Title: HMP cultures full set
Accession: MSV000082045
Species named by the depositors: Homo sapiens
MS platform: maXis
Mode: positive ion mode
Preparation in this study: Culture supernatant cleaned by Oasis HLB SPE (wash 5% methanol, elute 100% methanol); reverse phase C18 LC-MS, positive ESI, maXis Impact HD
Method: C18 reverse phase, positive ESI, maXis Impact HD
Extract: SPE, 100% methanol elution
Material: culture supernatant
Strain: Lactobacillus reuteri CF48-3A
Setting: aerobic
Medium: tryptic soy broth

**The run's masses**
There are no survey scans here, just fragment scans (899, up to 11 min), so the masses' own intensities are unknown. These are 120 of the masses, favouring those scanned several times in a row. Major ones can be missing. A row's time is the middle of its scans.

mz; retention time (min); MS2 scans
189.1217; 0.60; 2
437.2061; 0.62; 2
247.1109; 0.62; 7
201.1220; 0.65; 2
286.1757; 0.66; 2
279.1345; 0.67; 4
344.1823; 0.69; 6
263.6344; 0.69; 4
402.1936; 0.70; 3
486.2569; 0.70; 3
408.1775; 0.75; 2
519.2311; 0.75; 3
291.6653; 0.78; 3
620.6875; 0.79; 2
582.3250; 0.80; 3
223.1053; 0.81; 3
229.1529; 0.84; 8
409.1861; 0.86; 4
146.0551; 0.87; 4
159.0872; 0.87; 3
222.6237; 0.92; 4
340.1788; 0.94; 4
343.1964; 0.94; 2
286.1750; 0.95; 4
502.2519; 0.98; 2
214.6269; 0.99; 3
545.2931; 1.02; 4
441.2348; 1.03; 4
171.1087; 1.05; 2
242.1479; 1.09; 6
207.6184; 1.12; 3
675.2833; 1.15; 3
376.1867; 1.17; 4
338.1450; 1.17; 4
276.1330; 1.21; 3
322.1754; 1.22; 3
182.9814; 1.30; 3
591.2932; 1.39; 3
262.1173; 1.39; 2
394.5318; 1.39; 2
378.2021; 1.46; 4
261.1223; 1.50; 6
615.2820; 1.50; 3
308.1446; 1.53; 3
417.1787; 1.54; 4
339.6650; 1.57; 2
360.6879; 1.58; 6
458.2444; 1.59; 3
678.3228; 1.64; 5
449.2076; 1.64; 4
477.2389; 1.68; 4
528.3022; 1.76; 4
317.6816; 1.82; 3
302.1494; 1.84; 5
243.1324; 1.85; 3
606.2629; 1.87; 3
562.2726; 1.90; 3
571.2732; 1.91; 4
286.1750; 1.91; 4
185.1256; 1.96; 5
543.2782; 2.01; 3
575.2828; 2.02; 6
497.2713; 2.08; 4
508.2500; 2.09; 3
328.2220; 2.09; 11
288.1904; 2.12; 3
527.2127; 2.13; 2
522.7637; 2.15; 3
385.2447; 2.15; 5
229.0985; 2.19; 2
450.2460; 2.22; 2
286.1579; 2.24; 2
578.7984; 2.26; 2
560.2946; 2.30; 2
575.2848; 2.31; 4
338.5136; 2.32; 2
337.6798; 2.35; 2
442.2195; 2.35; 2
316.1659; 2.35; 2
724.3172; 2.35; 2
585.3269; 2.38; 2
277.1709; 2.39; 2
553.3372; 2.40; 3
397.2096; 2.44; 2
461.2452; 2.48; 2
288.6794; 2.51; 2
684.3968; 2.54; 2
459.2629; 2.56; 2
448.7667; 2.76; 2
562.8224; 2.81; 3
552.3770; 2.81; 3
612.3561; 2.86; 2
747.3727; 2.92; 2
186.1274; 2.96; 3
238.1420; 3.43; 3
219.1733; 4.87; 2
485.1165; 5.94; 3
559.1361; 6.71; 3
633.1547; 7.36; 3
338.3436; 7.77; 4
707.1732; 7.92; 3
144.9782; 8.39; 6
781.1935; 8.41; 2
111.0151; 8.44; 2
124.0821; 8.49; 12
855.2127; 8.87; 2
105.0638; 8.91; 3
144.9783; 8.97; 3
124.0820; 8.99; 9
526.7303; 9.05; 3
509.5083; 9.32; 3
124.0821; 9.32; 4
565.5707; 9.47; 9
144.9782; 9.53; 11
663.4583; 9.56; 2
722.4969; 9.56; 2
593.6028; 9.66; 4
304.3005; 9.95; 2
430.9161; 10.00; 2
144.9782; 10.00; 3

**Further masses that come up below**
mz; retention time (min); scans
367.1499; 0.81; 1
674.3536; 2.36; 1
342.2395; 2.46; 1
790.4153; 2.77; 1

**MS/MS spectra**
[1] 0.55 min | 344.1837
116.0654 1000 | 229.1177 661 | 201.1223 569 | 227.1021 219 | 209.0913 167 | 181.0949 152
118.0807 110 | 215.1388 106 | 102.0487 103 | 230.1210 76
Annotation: C15H26N3O6+; most likely C15H25N3O6 as [M+H]+. No structure assigned. Estimated probability 0.95.
Peak assignments:
201.1223 = C9H17N2O3+
209.0913 = C10H13N2O3+
215.1388 = C10H19N2O3+
227.1021 = C10H15N2O4+
229.1177 = C10H17N2O4+

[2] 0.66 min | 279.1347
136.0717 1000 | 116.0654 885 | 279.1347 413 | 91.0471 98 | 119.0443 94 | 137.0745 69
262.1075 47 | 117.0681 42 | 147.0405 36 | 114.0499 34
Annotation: Neutral formula C14H18N2O4 ([M+H]+); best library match tyrosyl-proline, SMILES NC(Cc1ccc(O)cc1)C(=O)N1CCCC1C(=O)O. Belongs to Carboxylic acids and derivatives.
Peak assignments:
119.0443 = C3H7N2O3+
147.0405 = C4H7N2O4+
262.1075 = C14H16NO4+ (NH3 lost)
279.1347 = C14H19N2O4+ precursor

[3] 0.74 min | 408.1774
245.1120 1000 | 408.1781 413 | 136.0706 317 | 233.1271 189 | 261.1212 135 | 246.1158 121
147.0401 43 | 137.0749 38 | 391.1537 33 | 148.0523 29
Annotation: [M+H]+ of C19H25N3O7; probably Tyr-Pro-Glu, NC(Cc1ccc(O)cc1)C(=O)N1CCCC1C(=O)NC(CCC(=O)O)C(=O)O or a near isomer. Estimated probability 0.75.
Peak assignments:
136.0706 = C3H10N3O3+
147.0401 = C4H7N2O4+
233.1271 = C13H17N2O2+
245.1120 = C10H17N2O5+
261.1212 = C14H17N2O3+
408.1781 = C19H26N3O7+ precursor

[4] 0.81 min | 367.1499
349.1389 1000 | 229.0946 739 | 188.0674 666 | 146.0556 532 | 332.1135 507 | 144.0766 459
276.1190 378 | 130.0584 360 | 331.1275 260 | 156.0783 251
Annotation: [M+H]+ of C17H22N2O7; probably 1-beta-D-Glucopyranosyl-L-tryptophan, NC(Cc1cn(C2OC(CO)C(O)C(O)C2O)c2ccccc12)C(=O)O or a near isomer. Estimated probability 0.74.
Peak assignments:
229.0946 = C10H15NO5+•
331.1275 = C17H19N2O5+ (2 H2O lost)
332.1135 = C17H18NO6+ (H2O + NH3 lost)
349.1389 = C17H21N2O6+ (H2O lost)
Chance of each structure for C17H22N2O7 [M+H]+:
1-beta-D-Glucopyranosyl-L-tryptophan, NC(Cc1cn(C2OC(CO)C(O)C(O)C2O)c2ccccc12)C(=O)O (0.19)
Tryptophan 2-C-mannoside, NC(Cc1c(C2OC(CO)C(O)C(O)C2O)[nH]c2ccccc12)C(=O)O (0.11)
not listed (0.70)

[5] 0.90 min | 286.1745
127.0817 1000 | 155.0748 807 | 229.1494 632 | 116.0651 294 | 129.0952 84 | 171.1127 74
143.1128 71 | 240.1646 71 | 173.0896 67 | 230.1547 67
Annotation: C13H24N3O4+; most likely C13H23N3O4 as [M+H]+. No structure assigned. Much of the strong signal is not assigned to this ion.

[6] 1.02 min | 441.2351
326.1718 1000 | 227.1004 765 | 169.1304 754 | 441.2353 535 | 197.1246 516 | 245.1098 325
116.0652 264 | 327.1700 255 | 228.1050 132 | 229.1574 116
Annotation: C20H33N4O7+; most likely C20H32N4O7 as [M+H]+. No structure assigned. Estimated probability 0.93.
Peak assignments:
197.1246 = C5H17N4O4+
227.1004 = C10H15N2O4+
229.1574 = C16H21O+
245.1098 = C5H17N4O7+
327.1700 = C19H23N2O3+
441.2353 = C20H33N4O7+ precursor
Chance of each structure for C20H32N4O7 [M+H]+:
CC(C)C(NC(=O)C1CCCN1)C(=O)NC(CCC(=O)O)C(=O)N1CCCC1C(=O)O (in silico) (0.14)
not listed (0.86)

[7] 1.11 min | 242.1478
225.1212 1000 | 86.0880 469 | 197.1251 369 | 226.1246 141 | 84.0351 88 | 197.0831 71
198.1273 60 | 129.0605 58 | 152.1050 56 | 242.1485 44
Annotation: C11H20N3O3+; most likely C11H19N3O3 as [M+H]+. No structure assigned. This scan alone may not settle the call. Estimated probability 0.76.
Peak assignments:
225.1212 = C11H17N2O3+ (NH3 lost)
242.1485 = C11H20N3O3+ precursor

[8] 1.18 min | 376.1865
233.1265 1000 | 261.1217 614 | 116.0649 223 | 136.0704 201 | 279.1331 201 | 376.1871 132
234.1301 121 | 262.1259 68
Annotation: C19H26N3O5+; most likely C19H25N3O5 as [M+H]+. No structure assigned. Estimated probability 0.93.
Peak assignments:
136.0704 = C3H10N3O3+
233.1265 = C13H17N2O2+
261.1217 = C14H17N2O3+
279.1331 = C14H19N2O4+ (C5H7NO lost)
376.1871 = C19H26N3O5+ precursor
Chance of each structure for C19H25N3O5 [M+H]+:
Pro-Tyr-Pro, O=C(NC(Cc1ccc(O)cc1)C(=O)N1CCCC1C(=O)O)C1CCCN1 (0.46)
Tyr-Pro-Pro, NC(Cc1ccc(O)cc1)C(=O)N1CCCC1C(=O)N1CCCC1C(=O)O (0.06)
not listed (0.48)

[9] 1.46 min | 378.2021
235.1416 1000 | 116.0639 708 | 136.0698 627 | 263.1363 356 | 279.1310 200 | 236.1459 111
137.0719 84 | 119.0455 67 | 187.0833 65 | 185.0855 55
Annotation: C19H28N3O5+; most likely C19H27N3O5 as [M+H]+. No structure assigned. Estimated probability 0.94. Likely class: Carboxylic acids and derivatives.
Peak assignments:
119.0455 = C3H7N2O3+
263.1363 = C14H19N2O3+
279.1310 = C14H19N2O4+ (C5H9NO lost)
Chance of each structure for C19H27N3O5 [M+H]+:
Tyr-Val-Pro, CC(C)C(NC(=O)C(N)Cc1ccc(O)cc1)C(=O)N1CCCC1C(=O)O (0.14)
Val-Tyr-Pro, CC(C)C(N)C(=O)NC(Cc1ccc(O)cc1)C(=O)N1CCCC1C(=O)O (0.07)
not listed (0.79)

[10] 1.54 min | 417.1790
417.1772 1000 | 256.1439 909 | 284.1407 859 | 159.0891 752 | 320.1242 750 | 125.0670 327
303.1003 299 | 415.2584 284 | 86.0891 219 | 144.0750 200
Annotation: [M+H]+ of C20H24N4O6; probably O=C(O)CC(NC(=O)C(Cc1c[nH]c2ccccc12)NC(=O)C1CCCN1)C(=O)O or a near isomer. Estimated probability 0.76.
Peak assignments:
256.1439 = C15H18N3O+
303.1003 = C18H13N3O2+•
320.1242 = C15H18N3O5+ (C5H7NO lost)
417.1772 = C20H25N4O6+ precursor

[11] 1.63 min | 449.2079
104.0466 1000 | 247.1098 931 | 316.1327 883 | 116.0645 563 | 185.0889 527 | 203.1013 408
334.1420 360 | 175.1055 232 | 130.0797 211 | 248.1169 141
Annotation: Tentatively CSCCC(NC(=O)C(NC(=O)C(N)C(C)O)C(C)O)C(=O)N1CCCC1C(=O)O or a related isomer (C18H32N4O7S, [M+H]+). Estimated probability 0.56. Likely class: Carboxylic acids and derivatives.
Peak assignments:
203.1013 = C8H15N2O4+
247.1098 = C10H19N2O3S+
316.1327 = C13H22N3O4S+
334.1420 = C13H24N3O5S+

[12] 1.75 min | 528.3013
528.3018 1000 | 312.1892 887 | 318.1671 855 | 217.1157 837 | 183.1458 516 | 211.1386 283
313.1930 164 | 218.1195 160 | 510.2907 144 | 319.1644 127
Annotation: C24H42N5O8+; most likely C24H41N5O8 as [M+H]+. No structure assigned. Estimated probability 0.96.
Peak assignments:
211.1386 = C6H19N4O4+
319.1644 = C17H23N2O4+
510.2907 = C24H40N5O7+ (H2O lost)
528.3018 = C24H42N5O8+ precursor
Chance of each structure for C24H41N5O8 [M+H]+:
CCC(C)C(NC(=O)C1CCCN1)C(=O)NC(C(=O)N1CCCC1C(=O)NC(C(=O)O)C(C)O)C(C)O (in silico) (0.08)
CC(C)CC(NC(=O)C1CCCN1)C(=O)NC(C(=O)N1CCCC1C(=O)NC(C(=O)O)C(C)O)C(C)O (in silico) (0.05)
not listed (0.87)

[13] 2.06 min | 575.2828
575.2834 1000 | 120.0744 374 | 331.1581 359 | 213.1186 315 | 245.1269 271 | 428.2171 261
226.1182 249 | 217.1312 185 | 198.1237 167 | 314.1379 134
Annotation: Tentatively NC(=O)CCC(NC(=O)C1CCCN1C(=O)C1CCCN1C(=O)C(N)Cc1ccccc1)C(=O)NC(CO)C(=O)O or a related isomer (C27H38N6O8, [M+H]+). Estimated probability 0.70. Likely class: Polypeptides. This scan alone may not settle the call.
Peak assignments:
198.1237 = C9H16N3O2+
213.1186 = C5H17N4O5+
226.1182 = C10H16N3O3+
245.1269 = C14H17N2O2+
428.2171 = C23H30N3O5+
575.2834 = C27H39N6O8+ precursor

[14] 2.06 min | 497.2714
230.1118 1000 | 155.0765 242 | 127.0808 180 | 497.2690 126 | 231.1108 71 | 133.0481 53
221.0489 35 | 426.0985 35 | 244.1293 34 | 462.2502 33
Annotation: C22H37N6O7+; most likely C22H36N6O7 as [M+H]+. No structure assigned. Estimated probability 0.85. Likely class: Polypeptides.
Peak assignments:
230.1118 = C9H16N3O4+
497.2690 = C22H37N6O7+ precursor
Chance of each structure for C22H36N6O7 [M+H]+:
CCC(C)C(NC(=O)C1CCCN1C(=O)CN)C(=O)N1CCCC1C(=O)NC(CC(N)=O)C(=O)O (0.10)
CCC(C)C(NC(=O)CNC(=O)C1CCCN1)C(=O)N1CCCC1C(=O)NC(CC(N)=O)C(=O)O (in silico) (0.03)
not listed (0.87)

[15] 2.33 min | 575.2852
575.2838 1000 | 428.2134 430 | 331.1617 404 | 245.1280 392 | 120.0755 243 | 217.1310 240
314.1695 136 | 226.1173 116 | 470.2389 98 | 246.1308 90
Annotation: [M+H]+ of C27H38N6O8; probably NC(=O)CCC(NC(=O)C1CCCN1C(=O)C1CCCN1C(=O)C(N)Cc1ccccc1)C(=O)NC(CO)C(=O)O or a near isomer. Estimated probability 0.72. Likely class: Polypeptides.
Peak assignments:
120.0755 = C3H10N3O2+
226.1173 = C10H16N3O3+
245.1280 = C14H17N2O2+
314.1695 = C14H24N3O5+
470.2389 = C24H32N5O5+
575.2838 = C27H39N6O8+ precursor

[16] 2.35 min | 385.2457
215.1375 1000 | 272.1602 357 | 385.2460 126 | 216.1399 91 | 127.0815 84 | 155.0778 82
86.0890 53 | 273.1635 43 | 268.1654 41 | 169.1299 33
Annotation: C18H33N4O5+; most likely C18H32N4O5 as [M+H]+. No structure assigned. Estimated probability 0.98. Likely class: Polypeptides.
Peak assignments:
215.1375 = C10H19N2O3+
268.1654 = C13H22N3O3+
272.1602 = C12H22N3O4+
385.2460 = C18H33N4O5+ precursor
Chance of each structure for C18H32N4O5 [M+H]+:
CCC(C)C(N)C(=O)NCC(=O)N1CCCC1C(=O)NC(C(=O)O)C(C)C (in silico) (0.11)
CC(C)CC(N)C(=O)NCC(=O)N1CCCC1C(=O)NC(C(=O)O)C(C)C (in silico) (0.11)
not listed (0.78)

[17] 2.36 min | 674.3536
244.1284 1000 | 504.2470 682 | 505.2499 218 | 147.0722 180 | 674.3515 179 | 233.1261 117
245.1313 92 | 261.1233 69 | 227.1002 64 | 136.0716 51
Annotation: Tentatively CC(N)C(=O)NC(C(=O)N1CCCC1C(=O)NC(Cc1ccc(O)cc1)C(=O)N1CCCC1C(=O)NC(CCC(N)=O)C(=O)O)C(C)C or a related isomer (C32H47N7O9, [M+H]+). Estimated probability 0.51.
Peak assignments:
136.0716 = C3H10N3O3+
261.1233 = C14H17N2O3+
674.3515 = C32H48N7O9+ precursor

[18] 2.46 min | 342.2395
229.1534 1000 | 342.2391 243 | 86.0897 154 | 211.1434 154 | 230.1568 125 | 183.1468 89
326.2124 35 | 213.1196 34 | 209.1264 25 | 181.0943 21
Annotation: [M+H]+ of C17H31N3O4; probably diprotin A, CCC(C)C(N)C(=O)N1CCCC1C(=O)NC(C(=O)O)C(C)CC or a near isomer. Estimated probability 0.87. Likely class: Carboxylic acids and derivatives. This scan alone may not settle the call.
Peak assignments:
211.1434 = C11H19N2O2+
229.1534 = C11H21N2O3+
342.2391 = C17H32N3O4+ precursor
Chance of each structure for C17H31N3O4 [M+H]+:
diprotin A, CCC(C)C(N)C(=O)N1CCCC1C(=O)NC(C(=O)O)C(C)CC (0.29)
Leu-Pro-Ile, CCC(C)C(NC(=O)C1CCCN1C(=O)C(N)CC(C)C)C(=O)O (0.06)
Ile-Pro-Leu, CCC(C)C(N)C(=O)N1CCCC1C(=O)NC(CC(C)C)C(=O)O (0.03)
Leu-Pro-Leu, CC(C)CC(N)C(=O)N1CCCC1C(=O)NC(CC(C)C)C(=O)O (0.03)
not listed (0.59)

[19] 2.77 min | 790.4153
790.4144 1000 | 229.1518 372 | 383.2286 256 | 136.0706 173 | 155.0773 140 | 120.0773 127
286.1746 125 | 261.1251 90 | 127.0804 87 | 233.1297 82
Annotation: [M+H]+ of C41H55N7O9; probably CCC(C)C(NC(=O)C1CCCN1C(=O)CNC(=O)C1CCCN1C(=O)C(Cc1ccccc1)NC(=O)C1CCCN1C(=O)C(N)Cc1ccc(O)cc1)C(=O)O or a near isomer. Estimated probability 0.70.
Peak assignments:
120.0773 = C3H10N3O2+
136.0706 = C3H10N3O3+
790.4144 = C41H56N7O9+ precursor

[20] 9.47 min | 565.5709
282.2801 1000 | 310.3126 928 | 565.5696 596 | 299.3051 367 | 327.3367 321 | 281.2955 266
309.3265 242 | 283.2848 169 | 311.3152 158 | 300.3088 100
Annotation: [M+H]+ of C36H72N2O2; probably N-[2-(hexadecanoylamino)ethyl]octadecanamide, CCCCCCCCCCCCCCCCCC(=O)NCCNC(=O)CCCCCCCCCCCCCCC or a near isomer. Estimated probability 0.73. Likely class: Fatty Acyls.
Peak assignments:
281.2955 = C18H37N2+
282.2801 = C18H36NO+
299.3051 = C18H39N2O+
309.3265 = C20H41N2+
327.3367 = C20H43N2O+
565.5696 = C36H73N2O2+ precursor

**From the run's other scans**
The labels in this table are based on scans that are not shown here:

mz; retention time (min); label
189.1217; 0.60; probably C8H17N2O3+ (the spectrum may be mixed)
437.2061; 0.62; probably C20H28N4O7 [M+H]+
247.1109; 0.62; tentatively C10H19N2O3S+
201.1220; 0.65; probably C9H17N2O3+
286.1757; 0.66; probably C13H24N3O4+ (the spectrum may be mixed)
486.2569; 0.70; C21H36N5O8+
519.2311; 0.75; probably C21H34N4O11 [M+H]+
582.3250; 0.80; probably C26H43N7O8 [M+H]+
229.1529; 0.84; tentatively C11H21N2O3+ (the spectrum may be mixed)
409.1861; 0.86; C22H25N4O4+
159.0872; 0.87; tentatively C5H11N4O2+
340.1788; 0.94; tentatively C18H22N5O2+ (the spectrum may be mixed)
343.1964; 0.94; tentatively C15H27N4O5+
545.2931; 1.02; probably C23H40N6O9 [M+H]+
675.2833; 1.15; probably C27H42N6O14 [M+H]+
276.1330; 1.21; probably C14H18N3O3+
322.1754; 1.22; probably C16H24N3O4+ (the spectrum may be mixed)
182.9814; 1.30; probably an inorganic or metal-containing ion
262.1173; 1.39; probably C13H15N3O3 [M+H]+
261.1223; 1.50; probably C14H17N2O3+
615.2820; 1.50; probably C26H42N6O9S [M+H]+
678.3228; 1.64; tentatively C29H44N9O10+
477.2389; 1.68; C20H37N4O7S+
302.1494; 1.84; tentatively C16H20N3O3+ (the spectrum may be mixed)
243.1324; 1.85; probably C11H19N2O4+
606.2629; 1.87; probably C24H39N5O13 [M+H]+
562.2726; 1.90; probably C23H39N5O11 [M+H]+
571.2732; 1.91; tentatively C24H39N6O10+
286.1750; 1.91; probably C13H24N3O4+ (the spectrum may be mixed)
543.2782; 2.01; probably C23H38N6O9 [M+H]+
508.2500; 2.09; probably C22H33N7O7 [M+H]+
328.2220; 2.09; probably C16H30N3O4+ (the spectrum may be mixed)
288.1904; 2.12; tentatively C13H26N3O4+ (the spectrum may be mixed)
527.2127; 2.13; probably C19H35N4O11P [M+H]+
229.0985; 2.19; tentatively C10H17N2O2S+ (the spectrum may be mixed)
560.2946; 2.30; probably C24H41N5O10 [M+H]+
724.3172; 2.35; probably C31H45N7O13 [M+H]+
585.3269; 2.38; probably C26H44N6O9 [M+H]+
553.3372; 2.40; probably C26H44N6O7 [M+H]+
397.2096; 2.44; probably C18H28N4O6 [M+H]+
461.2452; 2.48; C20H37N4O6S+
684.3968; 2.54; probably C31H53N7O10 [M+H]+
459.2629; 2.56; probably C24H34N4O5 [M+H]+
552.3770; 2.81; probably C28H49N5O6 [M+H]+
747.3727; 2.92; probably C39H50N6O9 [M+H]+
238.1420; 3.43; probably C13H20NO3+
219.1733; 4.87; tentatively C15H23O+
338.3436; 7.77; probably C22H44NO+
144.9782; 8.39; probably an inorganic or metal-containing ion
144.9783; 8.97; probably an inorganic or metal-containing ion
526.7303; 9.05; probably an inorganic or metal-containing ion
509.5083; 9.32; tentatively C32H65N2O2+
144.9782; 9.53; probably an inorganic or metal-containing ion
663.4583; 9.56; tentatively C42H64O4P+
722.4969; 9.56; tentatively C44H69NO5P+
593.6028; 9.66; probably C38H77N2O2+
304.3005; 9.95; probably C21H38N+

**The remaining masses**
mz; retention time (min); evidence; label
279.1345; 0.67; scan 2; putatively tyrosyl-proline, C14H18N2O4 [M+H]+
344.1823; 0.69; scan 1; probably C15H25N3O6 [M+H]+
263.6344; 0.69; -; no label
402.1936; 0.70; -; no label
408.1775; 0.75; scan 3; likely Tyr-Pro-Glu or an isomer, C19H25N3O7 [M+H]+
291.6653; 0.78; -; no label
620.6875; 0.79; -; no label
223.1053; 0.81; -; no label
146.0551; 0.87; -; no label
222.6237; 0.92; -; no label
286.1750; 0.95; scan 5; probably C13H23N3O4 [M+H]+ (the spectrum may be mixed)
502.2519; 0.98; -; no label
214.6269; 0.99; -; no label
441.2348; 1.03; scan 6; probably C20H32N4O7 [M+H]+
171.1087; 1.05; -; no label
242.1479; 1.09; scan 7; probably C11H19N3O3 [M+H]+
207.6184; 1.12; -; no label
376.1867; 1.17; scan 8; probably C19H25N3O5 [M+H]+
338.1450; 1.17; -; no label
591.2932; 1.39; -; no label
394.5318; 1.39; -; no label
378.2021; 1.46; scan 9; probably C19H27N3O5 [M+H]+
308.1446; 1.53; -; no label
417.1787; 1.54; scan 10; likely O=C(O)CC(NC(=O)C(Cc1c[nH]c2ccccc12)NC(=O)C1CCCN1)C(=O)O or an isomer, C20H24N4O6 [M+H]+
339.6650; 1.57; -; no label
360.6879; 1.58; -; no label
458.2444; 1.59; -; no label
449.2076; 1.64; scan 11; tentatively CSCCC(NC(=O)C(NC(=O)C(N)C(C)O)C(C)O)C(=O)N1CCCC1C(=O)O or an isomer, C18H32N4O7S [M+H]+
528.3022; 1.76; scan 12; probably C24H41N5O8 [M+H]+
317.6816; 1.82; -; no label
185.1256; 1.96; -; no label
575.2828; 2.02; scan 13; tentatively NC(=O)CCC(NC(=O)C1CCCN1C(=O)C1CCCN1C(=O)C(N)Cc1ccccc1)C(=O)NC(CO)C(=O)O or an isomer, C27H38N6O8 [M+H]+
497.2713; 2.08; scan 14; probably C22H36N6O7 [M+H]+
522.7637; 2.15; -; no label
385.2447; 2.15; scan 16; probably C18H32N4O5 [M+H]+
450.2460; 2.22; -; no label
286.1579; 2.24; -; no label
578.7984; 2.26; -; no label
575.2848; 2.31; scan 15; likely NC(=O)CCC(NC(=O)C1CCCN1C(=O)C1CCCN1C(=O)C(N)Cc1ccccc1)C(=O)NC(CO)C(=O)O or an isomer, C27H38N6O8 [M+H]+
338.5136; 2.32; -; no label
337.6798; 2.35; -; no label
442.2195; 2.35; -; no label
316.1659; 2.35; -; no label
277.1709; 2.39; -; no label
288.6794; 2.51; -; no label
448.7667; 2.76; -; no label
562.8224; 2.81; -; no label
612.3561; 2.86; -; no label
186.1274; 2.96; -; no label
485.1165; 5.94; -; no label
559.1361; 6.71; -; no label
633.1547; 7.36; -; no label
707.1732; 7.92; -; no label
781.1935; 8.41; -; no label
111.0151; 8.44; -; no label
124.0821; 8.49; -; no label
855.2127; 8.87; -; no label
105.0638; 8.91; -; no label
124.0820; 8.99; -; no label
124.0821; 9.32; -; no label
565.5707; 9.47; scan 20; likely N-[2-(hexadecanoylamino)ethyl]octadecanamide or an isomer, C36H72N2O2 [M+H]+, usually a lab contaminant
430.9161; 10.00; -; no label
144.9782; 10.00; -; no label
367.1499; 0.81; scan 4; likely 1-beta-D-Glucopyranosyl-L-tryptophan or an isomer, C17H22N2O7 [M+H]+
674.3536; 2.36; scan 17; tentatively CC(N)C(=O)NC(C(=O)N1CCCC1C(=O)NC(Cc1ccc(O)cc1)C(=O)N1CCCC1C(=O)NC(CCC(N)=O)C(=O)O)C(C)C or an isomer, C32H47N7O9 [M+H]+
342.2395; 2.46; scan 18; likely diprotin A or an isomer, C17H31N3O4 [M+H]+
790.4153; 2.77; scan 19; likely CCC(C)C(NC(=O)C1CCCN1C(=O)CNC(=O)C1CCCN1C(=O)C(Cc1ccccc1)NC(=O)C1CCCN1C(=O)C(N)Cc1ccc(O)cc1)C(=O)O or an isomer, C41H55N7O9 [M+H]+

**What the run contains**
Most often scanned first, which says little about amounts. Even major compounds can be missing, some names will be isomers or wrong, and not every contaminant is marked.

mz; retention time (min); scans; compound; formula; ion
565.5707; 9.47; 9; likely N-[2-(hexadecanoylamino)ethyl]octadecanamide or an isomer, usually a lab contaminant; C36H72N2O2; [M+H]+
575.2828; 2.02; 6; tentatively NC(=O)CCC(NC(=O)C1CCCN1C(=O)C1CCCN1C(=O)C(N)Cc1ccccc1)C(=O)NC(CO)C(=O)O or an isomer; C27H38N6O8; [M+H]+
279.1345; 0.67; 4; putatively tyrosyl-proline; C14H18N2O4; [M+H]+
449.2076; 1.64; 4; tentatively CSCCC(NC(=O)C(NC(=O)C(N)C(C)O)C(C)O)C(=O)N1CCCC1C(=O)O or an isomer; C18H32N4O7S; [M+H]+
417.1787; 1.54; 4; likely O=C(O)CC(NC(=O)C(Cc1c[nH]c2ccccc12)NC(=O)C1CCCN1)C(=O)O or an isomer; C20H24N4O6; [M+H]+
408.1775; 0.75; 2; likely Tyr-Pro-Glu or an isomer; C19H25N3O7; [M+H]+
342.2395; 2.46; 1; likely diprotin A or an isomer; C17H31N3O4; [M+H]+
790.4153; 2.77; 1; likely CCC(C)C(NC(=O)C1CCCN1C(=O)CNC(=O)C1CCCN1C(=O)C(Cc1ccccc1)NC(=O)C1CCCN1C(=O)C(N)Cc1ccc(O)cc1)C(=O)O or an isomer; C41H55N7O9; [M+H]+
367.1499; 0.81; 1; likely 1-beta-D-Glucopyranosyl-L-tryptophan or an isomer; C17H22N2O7; [M+H]+
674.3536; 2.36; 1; tentatively CC(N)C(=O)NC(C(=O)N1CCCC1C(=O)NC(Cc1ccc(O)cc1)C(=O)N1CCCC1C(=O)NC(CCC(N)=O)C(=O)O)C(C)C or an isomer; C32H47N7O9; [M+H]+